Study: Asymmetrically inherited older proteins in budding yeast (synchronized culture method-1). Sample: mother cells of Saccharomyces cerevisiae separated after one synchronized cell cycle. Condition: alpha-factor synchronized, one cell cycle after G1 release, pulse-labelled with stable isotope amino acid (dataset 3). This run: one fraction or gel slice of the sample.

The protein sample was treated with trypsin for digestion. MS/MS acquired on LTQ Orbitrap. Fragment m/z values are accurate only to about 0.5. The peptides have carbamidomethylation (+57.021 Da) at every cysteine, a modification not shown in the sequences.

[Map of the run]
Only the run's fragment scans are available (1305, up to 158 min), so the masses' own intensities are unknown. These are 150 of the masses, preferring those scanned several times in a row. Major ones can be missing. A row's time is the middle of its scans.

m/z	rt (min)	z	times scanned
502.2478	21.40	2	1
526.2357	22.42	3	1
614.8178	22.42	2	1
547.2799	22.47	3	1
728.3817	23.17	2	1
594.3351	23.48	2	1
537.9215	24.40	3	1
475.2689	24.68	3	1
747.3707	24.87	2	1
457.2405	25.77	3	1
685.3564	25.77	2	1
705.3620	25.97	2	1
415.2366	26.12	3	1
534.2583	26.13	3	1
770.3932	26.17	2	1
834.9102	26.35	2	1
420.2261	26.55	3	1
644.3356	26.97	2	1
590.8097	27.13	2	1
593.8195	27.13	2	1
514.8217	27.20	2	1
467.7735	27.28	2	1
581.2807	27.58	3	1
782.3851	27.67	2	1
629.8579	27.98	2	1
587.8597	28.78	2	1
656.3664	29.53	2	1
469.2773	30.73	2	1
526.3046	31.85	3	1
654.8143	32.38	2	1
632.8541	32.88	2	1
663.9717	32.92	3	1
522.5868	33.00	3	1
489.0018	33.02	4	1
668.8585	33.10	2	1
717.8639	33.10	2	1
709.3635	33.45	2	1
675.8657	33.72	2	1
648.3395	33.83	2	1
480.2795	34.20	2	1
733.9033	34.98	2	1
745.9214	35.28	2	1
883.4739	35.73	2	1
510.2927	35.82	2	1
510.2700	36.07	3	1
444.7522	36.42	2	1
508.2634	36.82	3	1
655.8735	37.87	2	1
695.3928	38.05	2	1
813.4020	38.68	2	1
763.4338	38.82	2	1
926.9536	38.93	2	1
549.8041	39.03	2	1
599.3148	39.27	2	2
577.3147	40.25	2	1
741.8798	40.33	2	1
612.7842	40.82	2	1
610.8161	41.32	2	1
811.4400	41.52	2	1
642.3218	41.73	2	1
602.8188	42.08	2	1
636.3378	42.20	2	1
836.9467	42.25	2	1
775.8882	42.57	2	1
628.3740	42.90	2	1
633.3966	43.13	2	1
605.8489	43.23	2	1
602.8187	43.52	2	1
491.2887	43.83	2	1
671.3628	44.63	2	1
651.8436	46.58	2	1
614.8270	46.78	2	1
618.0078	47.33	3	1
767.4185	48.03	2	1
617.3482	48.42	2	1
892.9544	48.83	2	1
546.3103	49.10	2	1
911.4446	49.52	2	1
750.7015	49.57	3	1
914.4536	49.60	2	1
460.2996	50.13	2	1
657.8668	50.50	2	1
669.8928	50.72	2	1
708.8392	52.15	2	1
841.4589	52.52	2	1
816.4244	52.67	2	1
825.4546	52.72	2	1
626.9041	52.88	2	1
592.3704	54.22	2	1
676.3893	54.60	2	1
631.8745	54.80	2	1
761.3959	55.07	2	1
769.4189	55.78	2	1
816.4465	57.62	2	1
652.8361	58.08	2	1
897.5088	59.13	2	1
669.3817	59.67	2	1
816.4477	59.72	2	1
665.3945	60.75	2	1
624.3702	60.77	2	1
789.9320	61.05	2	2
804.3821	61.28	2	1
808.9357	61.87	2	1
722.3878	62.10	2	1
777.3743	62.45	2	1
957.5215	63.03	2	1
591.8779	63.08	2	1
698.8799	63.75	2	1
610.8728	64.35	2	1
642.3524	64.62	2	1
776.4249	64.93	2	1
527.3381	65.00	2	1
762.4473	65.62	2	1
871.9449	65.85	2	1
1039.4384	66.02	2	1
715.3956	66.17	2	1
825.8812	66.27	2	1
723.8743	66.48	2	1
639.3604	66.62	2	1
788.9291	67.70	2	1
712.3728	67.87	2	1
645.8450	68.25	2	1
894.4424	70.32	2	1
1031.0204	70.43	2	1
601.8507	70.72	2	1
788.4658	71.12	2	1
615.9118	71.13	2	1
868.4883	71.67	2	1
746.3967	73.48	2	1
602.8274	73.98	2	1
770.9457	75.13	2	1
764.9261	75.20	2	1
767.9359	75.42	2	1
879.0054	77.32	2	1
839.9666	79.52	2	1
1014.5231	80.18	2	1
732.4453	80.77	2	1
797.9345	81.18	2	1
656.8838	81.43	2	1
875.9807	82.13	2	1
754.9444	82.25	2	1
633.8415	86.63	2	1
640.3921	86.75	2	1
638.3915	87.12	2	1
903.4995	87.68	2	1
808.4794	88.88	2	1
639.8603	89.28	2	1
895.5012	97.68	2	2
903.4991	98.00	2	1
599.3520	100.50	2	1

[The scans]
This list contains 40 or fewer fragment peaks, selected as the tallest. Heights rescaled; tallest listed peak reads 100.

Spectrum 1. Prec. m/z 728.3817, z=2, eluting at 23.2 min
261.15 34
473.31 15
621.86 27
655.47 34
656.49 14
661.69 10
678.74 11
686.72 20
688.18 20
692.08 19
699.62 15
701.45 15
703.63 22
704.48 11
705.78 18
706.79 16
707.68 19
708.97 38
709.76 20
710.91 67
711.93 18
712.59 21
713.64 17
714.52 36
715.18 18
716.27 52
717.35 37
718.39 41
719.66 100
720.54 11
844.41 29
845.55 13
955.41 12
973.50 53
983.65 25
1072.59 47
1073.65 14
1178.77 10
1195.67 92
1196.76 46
Candidate sequences: {"VNGIVETNRPDNK": "confident, 99%"}
From: 26S proteasome regulatory subunit RPN7 (RPN7, Q06103)
Annotated peaks: [(261.15, "y2"), (473.31, "y4"), (621.86, "y11 2+"), (655.47, "b12 2+"), (719.66, "prec-H2O 2+"), (844.41, "y7"), (845.55, "y7 isotope"), (973.50, "y8"), (983.65, "b9"), (1072.59, "y9"), (1073.65, "y9 isotope"), (1195.67, "b11"), (1196.76, "b11 isotope")]

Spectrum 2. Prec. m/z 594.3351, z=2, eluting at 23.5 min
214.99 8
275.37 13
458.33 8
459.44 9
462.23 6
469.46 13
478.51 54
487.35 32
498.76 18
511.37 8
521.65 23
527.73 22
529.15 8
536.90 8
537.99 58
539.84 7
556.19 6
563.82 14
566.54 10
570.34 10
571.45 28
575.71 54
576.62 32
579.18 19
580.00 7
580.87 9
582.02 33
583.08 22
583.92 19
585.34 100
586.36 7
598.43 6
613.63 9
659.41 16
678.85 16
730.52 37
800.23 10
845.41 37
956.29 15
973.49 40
Candidate sequences: {"ITQDAAEAIKK": "confident, 99%"}
From: Isocitrate dehydrogenase [NADP], mitochondrial (IDP1, P21954)
Annotated peaks: [(214.99, "b2"), (275.37, "y2"), (458.33, "b4"), (459.44, "y4"), (487.35, "y9 2+"), (511.37, "b5-H2O"), (529.15, "b5"), (537.99, "y10 2+"), (570.34, "y5-H2O"), (585.34, "prec-H2O 2+"), (659.41, "y6"), (730.52, "y7"), (800.23, "b8"), (845.41, "y8"), (973.49, "y9")]

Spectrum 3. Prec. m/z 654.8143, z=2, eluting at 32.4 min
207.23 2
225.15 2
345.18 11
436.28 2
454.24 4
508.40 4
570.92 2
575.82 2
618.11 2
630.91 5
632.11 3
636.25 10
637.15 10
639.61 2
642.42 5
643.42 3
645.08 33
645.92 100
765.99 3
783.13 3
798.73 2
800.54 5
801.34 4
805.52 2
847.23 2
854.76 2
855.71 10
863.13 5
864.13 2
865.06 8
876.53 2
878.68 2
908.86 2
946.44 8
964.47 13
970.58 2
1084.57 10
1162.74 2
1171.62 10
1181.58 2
Candidate sequences: {"HSNDSIFYPTK": "confident, 99%"}
From: General transcription and DNA repair factor IIH subunit TFB2 (TFB2, Q02939)
Annotated peaks: [(225.15, "b2"), (345.18, "y3"), (436.28, "b4-H2O"), (454.24, "b4"), (508.40, "y4"), (636.25, "b6-H2O"), (645.92, "prec-H2O 2+"), (946.44, "b8-H2O"), (964.47, "b8"), (970.58, "y8"), (1084.57, "y9"), (1171.62, "y10")]

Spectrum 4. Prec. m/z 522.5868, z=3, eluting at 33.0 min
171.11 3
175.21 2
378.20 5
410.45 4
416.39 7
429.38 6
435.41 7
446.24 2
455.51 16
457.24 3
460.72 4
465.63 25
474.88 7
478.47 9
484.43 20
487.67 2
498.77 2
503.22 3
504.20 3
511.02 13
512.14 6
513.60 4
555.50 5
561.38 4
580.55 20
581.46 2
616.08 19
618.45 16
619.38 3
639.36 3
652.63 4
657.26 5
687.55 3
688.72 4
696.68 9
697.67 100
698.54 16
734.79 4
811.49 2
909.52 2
Candidate sequences: {"DFGHSIPGHGGITDR": "confident, 99%"}
From: Phosphatidate cytidylyltransferase (CDS1, P38221)
Annotated peaks: [(175.21, "y1"), (455.51, "y9 2+"), (457.24, "b4"), (465.63, "b9-H2O 2+"), (474.88, "b9 2+"), (478.47, "y14-H2O 3+"), (484.43, "y14 3+"), (504.20, "y4"), (555.50, "y11 2+"), (561.38, "y5"), (618.45, "y6"), (619.38, "y6 isotope"), (652.63, "y13 2+"), (657.26, "b6"), (696.68, "b14 2+"), (811.49, "b8"), (909.52, "y9")]

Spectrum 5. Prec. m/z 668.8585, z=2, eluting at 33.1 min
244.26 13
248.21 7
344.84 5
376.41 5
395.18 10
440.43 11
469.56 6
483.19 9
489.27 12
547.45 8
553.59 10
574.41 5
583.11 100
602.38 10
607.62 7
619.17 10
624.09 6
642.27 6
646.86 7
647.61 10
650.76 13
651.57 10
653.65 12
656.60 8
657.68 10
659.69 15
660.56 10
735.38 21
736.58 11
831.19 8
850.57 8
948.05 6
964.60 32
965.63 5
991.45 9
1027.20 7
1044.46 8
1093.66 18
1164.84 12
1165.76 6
Candidate sequences: {"TAAENDFVTLKK": "confident, 99%"}
From: Keratin, type II cytoskeletal 2 epidermal (KRT2, P35908, Homo sapiens) (or a close relative), a common contaminant
Annotated peaks: [(244.26, "b3"), (483.19, "y8 2+"), (489.27, "y4"), (547.45, "y9 2+"), (583.11, "y10 2+"), (602.38, "b6"), (659.69, "prec-H2O 2+"), (735.38, "y6"), (736.58, "y6 isotope"), (850.57, "y7"), (964.60, "y8"), (965.63, "y8 isotope"), (1044.46, "b10-H2O"), (1093.66, "y9"), (1164.84, "y10"), (1165.76, "y10 isotope")]

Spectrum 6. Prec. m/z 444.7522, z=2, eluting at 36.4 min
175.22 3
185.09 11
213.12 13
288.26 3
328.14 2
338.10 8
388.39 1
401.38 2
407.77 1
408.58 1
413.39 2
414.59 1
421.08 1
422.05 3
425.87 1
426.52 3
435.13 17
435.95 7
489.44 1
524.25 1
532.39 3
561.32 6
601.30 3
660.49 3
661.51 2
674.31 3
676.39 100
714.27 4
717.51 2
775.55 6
Candidate sequences: {"IVDCIIR": "confident, 99%"}
From: Fatty acid synthase subunit beta (FAS1, P07149)
Annotated peaks: [(175.22, "y1"), (185.09, "a2"), (213.12, "b2"), (288.26, "y2"), (328.14, "b3"), (561.32, "y4"), (601.30, "b5"), (676.39, "y5"), (714.27, "b6"), (775.55, "y6")]

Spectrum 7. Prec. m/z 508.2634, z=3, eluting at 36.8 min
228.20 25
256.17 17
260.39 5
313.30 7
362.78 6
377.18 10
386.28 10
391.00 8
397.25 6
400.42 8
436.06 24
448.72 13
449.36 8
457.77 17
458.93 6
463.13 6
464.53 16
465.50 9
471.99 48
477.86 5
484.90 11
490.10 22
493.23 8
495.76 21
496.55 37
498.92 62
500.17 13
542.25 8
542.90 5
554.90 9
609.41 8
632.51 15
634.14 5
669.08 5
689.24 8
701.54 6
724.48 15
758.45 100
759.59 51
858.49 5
Candidate sequences: {"ERHDGGFDLVHIK": "confident, 99%"}
From: Small ribosomal subunit protein eS4B (RPS4B, P0CX36)
Annotated peaks: [(260.39, "y2"), (362.78, "y6 2+"), (397.25, "y3"), (400.42, "b7 2+"), (436.06, "y7 2+"), (448.72, "b8-H2O 2+"), (457.77, "b8 2+"), (493.23, "y9 2+"), (496.55, "y4"), (554.90, "b10-H2O 2+"), (609.41, "y5"), (632.51, "b11 2+"), (724.48, "y6")]

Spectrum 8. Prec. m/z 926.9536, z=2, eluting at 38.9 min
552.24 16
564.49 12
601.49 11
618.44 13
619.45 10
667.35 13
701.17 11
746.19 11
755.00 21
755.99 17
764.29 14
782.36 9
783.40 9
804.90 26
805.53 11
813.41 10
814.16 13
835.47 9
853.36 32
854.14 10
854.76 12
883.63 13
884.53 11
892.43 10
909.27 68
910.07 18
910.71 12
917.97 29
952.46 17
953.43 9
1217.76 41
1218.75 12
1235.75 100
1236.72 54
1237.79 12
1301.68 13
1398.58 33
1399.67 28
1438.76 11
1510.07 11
Candidate sequences: {"NIVQYPSVVADDHHMK": "confident, 99%"}
From: Serine/threonine-protein kinase RCK2 (RCK2, P38623)
Annotated peaks: [(552.24, "y4"), (618.44, "b5 or y11 2+"), (667.35, "y5"), (755.00, "y13-H2O 2+"), (764.29, "y6-H2O or y13 2+"), (782.36, "y6"), (813.41, "y14 2+"), (835.47, "y7-H2O"), (853.36, "y7"), (917.97, "prec-H2O 2+"), (952.46, "y8"), (953.43, "y8 isotope"), (1235.75, "y11"), (1236.72, "y11 isotope"), (1301.68, "b12"), (1398.58, "y12"), (1399.67, "y12 isotope"), (1438.76, "b13")]

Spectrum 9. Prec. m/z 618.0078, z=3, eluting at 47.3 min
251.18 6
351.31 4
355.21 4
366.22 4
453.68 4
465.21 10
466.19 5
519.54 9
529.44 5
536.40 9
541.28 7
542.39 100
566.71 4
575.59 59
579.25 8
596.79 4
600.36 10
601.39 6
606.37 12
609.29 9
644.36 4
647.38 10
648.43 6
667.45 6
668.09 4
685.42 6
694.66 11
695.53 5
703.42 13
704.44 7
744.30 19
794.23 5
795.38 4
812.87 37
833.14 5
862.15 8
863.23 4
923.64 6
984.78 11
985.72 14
Candidate sequences: {"VEHVTHPEQYIPGVLK[+6.0201]": "confident, 99%"}
From: Nucleolar GTP-binding protein 2 (NOG2, P53742)
Annotated peaks: [(366.22, "b3"), (465.21, "b4 or b8 2+"), (519.54, "y5"), (529.44, "b9 2+"), (536.40, "y14-H2O 3+ or y14-NH3 3+"), (542.39, "y14 3+"), (575.59, "y10 2+"), (667.45, "b11 2+"), (694.66, "y12 2+"), (703.42, "b6"), (704.44, "b6 isotope"), (744.30, "y13 2+ or b13 2+"), (794.23, "b14 2+"), (812.87, "y14 2+"), (923.64, "y8")]

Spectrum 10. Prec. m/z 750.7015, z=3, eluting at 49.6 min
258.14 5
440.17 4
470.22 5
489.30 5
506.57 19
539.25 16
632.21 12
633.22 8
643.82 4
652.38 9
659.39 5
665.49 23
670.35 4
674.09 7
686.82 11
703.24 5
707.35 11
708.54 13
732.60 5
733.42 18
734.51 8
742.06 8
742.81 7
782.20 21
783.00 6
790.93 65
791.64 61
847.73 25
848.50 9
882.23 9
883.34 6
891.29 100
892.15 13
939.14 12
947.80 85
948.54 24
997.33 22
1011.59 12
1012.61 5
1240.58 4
Candidate sequences: {"SGLVLSLPHGYDGQGPEHSSGR": "fairly confident, 90%"}
From: 2-oxoglutarate dehydrogenase, mitochondrial (KGD1, P20967)
Annotated peaks: [(258.14, "b3"), (470.22, "b5"), (506.57, "y10 2+"), (539.25, "b6-H2O"), (632.21, "y18 3+"), (652.38, "b7-H2O"), (670.35, "b7"), (732.60, "b15-H2O 2+"), (790.93, "y15 2+"), (847.73, "y16 2+"), (891.29, "y17 2+"), (947.80, "y18 2+"), (997.33, "y19 2+"), (1011.59, "y10"), (1012.61, "y10 isotope")]

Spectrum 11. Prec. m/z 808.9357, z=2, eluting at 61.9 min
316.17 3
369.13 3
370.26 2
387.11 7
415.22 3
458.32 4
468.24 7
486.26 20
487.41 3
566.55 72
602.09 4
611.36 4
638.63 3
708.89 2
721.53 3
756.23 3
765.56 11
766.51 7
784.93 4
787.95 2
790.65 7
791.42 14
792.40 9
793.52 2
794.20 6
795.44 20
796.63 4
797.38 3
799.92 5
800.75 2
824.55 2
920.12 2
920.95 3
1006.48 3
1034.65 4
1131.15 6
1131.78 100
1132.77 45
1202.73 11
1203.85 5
Candidate sequences: {"VTDVAPPINVSTTFR": "confident, 99%"}
From: Uncharacterized trans-sulfuration enzyme YHR112C (YHR112C, P38716)
Annotated peaks: [(316.17, "b3"), (415.22, "b4"), (458.32, "a5"), (468.24, "b5-H2O"), (486.26, "b5"), (487.41, "b5 isotope"), (566.55, "y10 2+"), (602.09, "y11 2+"), (611.36, "y5"), (708.89, "y13 2+"), (765.56, "a8"), (793.52, "b8"), (824.55, "y7"), (1006.48, "b10"), (1034.65, "y9"), (1131.78, "y10"), (1132.77, "y10 isotope"), (1202.73, "y11"), (1203.85, "y11 isotope")]

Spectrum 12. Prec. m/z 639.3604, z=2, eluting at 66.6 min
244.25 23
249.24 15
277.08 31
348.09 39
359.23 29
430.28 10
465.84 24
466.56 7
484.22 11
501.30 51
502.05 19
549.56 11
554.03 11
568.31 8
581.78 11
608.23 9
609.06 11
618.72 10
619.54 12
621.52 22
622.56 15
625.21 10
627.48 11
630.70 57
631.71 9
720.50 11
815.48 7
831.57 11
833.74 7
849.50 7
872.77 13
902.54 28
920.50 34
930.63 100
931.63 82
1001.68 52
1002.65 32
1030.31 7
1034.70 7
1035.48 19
Candidate sequences: {"IYAPLTPFVEK": "confident, 99%"}
From: D-arabinono-1,4-lactone oxidase (ALO1, P54783)
Annotated peaks: [(249.24, "a2"), (277.08, "b2"), (348.09, "b3"), (465.84, "y8 2+"), (501.30, "y9 2+"), (619.54, "y5"), (630.70, "prec-H2O 2+"), (720.50, "y6"), (815.48, "y7-H2O"), (833.74, "y7"), (930.63, "y8"), (1001.68, "y9")]

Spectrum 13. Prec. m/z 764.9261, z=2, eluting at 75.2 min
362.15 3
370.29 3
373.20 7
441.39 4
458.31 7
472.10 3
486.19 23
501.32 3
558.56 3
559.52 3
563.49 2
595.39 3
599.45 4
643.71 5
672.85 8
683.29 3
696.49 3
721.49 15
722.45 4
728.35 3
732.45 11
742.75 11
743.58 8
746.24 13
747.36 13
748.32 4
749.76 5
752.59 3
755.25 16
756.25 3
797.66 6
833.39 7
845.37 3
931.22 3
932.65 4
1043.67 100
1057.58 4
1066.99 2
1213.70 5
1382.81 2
Candidate sequences: {"AIMGLPLTPYPVEK": "confident, 99%"}
From: Multifunctional protein URA2 (URA2, P07259)
Annotated peaks: [(373.20, "b4"), (458.31, "a5"), (472.10, "y4"), (486.19, "b5"), (672.85, "y12 2+"), (696.49, "b7"), (732.45, "y6"), (797.66, "b8"), (833.39, "y7"), (1043.67, "y9"), (1057.58, "b10"), (1213.70, "y11"), (1382.81, "b13")]

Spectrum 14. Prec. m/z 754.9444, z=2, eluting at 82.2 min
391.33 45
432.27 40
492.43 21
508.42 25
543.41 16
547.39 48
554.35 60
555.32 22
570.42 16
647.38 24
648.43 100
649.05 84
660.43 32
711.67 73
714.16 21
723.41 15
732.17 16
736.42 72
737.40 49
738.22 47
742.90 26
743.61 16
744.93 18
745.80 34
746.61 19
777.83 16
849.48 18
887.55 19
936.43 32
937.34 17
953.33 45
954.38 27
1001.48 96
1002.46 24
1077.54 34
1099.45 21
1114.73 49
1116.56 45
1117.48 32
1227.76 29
Candidate sequences: {"APILINNLLDSGIR": "confident, 99%"}
From: Altered inheritance of mitochondria protein 46, mitochondrial (AIM46, P38885)
Annotated peaks: [(432.27, "y4"), (492.43, "y9-H2O 2+"), (508.42, "b5"), (547.39, "y5"), (660.43, "y6"), (736.42, "b7"), (745.80, "prec-H2O 2+"), (849.48, "b8"), (887.55, "y8"), (1001.48, "y9"), (1002.46, "y9 isotope"), (1077.54, "b10"), (1114.73, "y10"), (1227.76, "y11")]

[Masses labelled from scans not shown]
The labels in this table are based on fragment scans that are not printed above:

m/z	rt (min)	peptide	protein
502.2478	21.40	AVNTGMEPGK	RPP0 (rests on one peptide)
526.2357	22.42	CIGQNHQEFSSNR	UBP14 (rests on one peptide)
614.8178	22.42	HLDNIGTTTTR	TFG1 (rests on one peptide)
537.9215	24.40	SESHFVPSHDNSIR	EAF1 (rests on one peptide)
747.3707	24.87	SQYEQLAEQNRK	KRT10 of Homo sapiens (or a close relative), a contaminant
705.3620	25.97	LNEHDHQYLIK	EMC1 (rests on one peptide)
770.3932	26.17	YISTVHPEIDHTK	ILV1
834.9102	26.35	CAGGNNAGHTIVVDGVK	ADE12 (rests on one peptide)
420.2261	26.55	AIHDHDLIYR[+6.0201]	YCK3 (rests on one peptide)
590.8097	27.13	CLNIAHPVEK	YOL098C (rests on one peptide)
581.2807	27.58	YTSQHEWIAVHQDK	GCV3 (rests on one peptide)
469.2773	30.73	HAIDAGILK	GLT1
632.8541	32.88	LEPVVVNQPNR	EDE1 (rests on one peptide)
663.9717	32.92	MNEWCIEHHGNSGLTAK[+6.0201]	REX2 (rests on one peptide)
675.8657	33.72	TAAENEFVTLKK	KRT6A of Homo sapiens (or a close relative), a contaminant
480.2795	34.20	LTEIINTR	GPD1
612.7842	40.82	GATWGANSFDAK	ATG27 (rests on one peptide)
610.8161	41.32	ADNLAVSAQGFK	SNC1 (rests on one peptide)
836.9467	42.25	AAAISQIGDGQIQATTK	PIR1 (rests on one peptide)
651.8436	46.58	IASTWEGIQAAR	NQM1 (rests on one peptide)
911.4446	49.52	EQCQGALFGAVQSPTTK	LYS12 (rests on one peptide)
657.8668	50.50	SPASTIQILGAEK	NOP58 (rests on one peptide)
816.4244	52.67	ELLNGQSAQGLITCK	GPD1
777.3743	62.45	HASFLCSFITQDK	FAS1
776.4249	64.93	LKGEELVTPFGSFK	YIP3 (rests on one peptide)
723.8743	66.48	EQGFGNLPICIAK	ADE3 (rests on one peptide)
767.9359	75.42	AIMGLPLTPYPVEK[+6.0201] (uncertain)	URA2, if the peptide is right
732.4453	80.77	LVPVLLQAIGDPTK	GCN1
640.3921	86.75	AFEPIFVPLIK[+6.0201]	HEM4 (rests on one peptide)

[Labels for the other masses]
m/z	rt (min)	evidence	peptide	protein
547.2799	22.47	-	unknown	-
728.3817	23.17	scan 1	VNGIVETNRPDNK	RPN7
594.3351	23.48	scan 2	ITQDAAEAIKK	IDP1
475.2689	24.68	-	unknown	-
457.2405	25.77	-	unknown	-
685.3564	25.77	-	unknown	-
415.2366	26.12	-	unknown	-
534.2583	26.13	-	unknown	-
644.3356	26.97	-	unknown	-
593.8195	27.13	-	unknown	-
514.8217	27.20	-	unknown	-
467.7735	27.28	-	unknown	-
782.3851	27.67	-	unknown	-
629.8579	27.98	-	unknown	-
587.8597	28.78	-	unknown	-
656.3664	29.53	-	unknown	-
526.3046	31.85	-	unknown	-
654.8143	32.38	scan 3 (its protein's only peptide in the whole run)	HSNDSIFYPTK	TFB2 (rests on one peptide)
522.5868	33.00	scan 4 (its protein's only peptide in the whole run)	DFGHSIPGHGGITDR	CDS1 (rests on one peptide)
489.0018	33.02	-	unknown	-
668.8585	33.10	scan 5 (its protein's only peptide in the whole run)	TAAENDFVTLKK	KRT2 of Homo sapiens (or a close relative), a contaminant (rests on one peptide)
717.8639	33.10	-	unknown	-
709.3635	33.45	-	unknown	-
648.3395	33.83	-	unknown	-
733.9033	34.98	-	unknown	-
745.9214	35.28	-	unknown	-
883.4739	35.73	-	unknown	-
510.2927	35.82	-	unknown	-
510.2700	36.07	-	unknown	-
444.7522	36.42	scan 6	IVDCIIR	FAS1
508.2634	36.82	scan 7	ERHDGGFDLVHIK	RPS4B
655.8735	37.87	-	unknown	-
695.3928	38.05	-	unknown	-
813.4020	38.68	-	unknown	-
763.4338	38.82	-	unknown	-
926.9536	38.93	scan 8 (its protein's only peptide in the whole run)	NIVQYPSVVADDHHMK	RCK2 (rests on one peptide)
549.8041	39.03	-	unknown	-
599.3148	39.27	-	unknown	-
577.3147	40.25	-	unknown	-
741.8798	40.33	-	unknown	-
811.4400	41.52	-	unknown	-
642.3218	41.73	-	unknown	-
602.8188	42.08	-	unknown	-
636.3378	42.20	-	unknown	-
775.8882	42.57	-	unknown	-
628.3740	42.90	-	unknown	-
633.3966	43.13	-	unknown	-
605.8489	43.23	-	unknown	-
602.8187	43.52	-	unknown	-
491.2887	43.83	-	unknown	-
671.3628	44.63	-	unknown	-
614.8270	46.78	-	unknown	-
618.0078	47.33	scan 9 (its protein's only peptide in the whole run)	VEHVTHPEQYIPGVLK[+6.0201]	NOG2 (rests on one peptide)
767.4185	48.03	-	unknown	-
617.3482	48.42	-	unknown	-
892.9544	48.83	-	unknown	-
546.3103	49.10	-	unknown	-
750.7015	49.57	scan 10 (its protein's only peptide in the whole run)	SGLVLSLPHGYDGQGPEHSSGR	KGD1 (rests on one peptide)
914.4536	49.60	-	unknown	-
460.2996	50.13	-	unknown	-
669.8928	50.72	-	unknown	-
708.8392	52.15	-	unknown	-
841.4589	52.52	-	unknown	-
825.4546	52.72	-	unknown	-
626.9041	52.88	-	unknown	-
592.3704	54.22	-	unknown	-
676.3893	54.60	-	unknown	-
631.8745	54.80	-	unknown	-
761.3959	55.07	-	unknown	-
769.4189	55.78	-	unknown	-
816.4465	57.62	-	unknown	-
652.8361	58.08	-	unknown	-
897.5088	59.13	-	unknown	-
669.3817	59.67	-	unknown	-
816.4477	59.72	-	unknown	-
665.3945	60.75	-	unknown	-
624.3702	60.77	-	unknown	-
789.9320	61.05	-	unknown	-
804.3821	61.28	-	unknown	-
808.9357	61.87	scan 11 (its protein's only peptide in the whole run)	VTDVAPPINVSTTFR	YHR112C (rests on one peptide)
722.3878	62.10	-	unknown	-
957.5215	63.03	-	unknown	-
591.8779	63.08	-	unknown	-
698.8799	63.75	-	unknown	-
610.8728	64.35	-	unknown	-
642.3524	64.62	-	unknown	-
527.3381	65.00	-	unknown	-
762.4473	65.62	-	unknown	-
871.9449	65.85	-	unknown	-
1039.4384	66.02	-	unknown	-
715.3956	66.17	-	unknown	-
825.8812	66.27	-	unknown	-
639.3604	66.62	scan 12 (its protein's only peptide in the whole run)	IYAPLTPFVEK	ALO1 (rests on one peptide)
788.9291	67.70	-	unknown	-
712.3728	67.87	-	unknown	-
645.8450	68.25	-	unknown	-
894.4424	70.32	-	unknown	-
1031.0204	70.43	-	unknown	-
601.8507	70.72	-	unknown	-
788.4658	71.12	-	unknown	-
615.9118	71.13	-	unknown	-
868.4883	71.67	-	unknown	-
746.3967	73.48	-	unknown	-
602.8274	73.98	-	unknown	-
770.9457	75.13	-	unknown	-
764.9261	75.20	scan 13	AIMGLPLTPYPVEK	URA2
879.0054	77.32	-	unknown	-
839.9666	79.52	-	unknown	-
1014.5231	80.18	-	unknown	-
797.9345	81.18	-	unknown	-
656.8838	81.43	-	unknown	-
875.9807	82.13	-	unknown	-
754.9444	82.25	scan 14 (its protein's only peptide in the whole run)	APILINNLLDSGIR	AIM46 (rests on one peptide)
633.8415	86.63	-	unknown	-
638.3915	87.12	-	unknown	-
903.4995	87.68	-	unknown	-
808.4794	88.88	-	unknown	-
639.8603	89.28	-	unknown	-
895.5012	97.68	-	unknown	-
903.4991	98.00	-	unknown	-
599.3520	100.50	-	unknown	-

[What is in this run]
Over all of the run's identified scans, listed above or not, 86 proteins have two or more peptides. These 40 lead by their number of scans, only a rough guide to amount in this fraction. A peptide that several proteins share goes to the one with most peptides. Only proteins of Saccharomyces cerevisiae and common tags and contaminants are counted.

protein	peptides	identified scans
Enolase 2 (ENO2, P00925)	5	91
Phosphoglycerate kinase (PGK1, P00560)	3	31
Elongation factor 1-alpha (TEF1, P02994)	2	26
Heat shock protein SSA2 (SSA2, P10592) (or a close relative)	4	20
ATP-dependent molecular chaperone HSP82 (HSP82, P02829)	4	16
Ribosome-associated molecular chaperone SSB2 (SSB2, P40150)	4	15
Pyruvate decarboxylase isozyme 1 (PDC1, P06169)	3	15
Small ribosomal subunit protein eS19A (RPS19A, P07280) (or a close relative)	2	13
Fructose-bisphosphate aldolase (FBA1, P14540)	2	11
Elongation factor 2 (EFT1, P32324)	4	8
Peroxiredoxin TSA1 (TSA1, P34760)	2	8
Fatty acid synthase subunit alpha (FAS2, P19097)	5	7
Pyruvate kinase 1 (CDC19, P00549)	4	6
Hexokinase-2 (HXK2, P04807)	4	6
Large ribosomal subunit protein uL14A (RPL23A, P0CX41)	2	6
ATP-dependent 6-phosphofructokinase subunit alpha (PFK1, P16861)	5	5
Glutathione reductase (GLR1, P41921)	4	5
Acetyl-CoA carboxylase (ACC1, Q00955)	4	4
Cystathionine beta-synthase (CYS4, P32582)	4	4
Fatty acid synthase subunit beta (FAS1, P07149)	4	4
Isocitrate dehydrogenase [NADP], mitochondrial (IDP1, P21954)	3	4
Adenosylhomocysteinase (SAH1, P39954)	3	4
NADP-specific glutamate dehydrogenase 1 (GDH1, P07262)	3	4
Keratin, type II cytoskeletal 1 (KRT1, P04264, Homo sapiens), a common contaminant	3	4
Glyceraldehyde-3-phosphate dehydrogenase 2 (TDH2, P00358)	2	4
Uncharacterized protein YNL134C (YNL134C, P53912)	3	3
eIF-2-alpha kinase activator GCN1 (GCN1, P33892)	3	3
Lysine--tRNA ligase, cytoplasmic (KRS1, P15180)	3	3
Importin subunit beta-4 (KAP123, P40069)	3	3
Alcohol dehydrogenase 1 (ADH1, P00330)	3	3
ATP-dependent RNA helicase DED1 (DED1, P06634)	3	3
Inositol-3-phosphate synthase (INO1, P11986)	3	3
Glycerol-3-phosphate dehydrogenase [NAD(+)] 1 (GPD1, Q00055)	3	3
Import motor subunit, mitochondrial (SSC1, P0CS90)	3	3
ATP synthase subunit beta, mitochondrial (ATP2, P00830)	3	3
Keratin, type I cytoskeletal 10 (KRT10, P13645, Homo sapiens), a common contaminant	3	3
Small ribosomal subunit protein uS3 (RPS3, P05750)	2	3
Transketolase 1 (TKL1, P23254)	2	3
Ketol-acid reductoisomerase, mitochondrial (ILV5, P06168)	2	3
Large ribosomal subunit protein uL11A (RPL12A, P0CX53)	2	3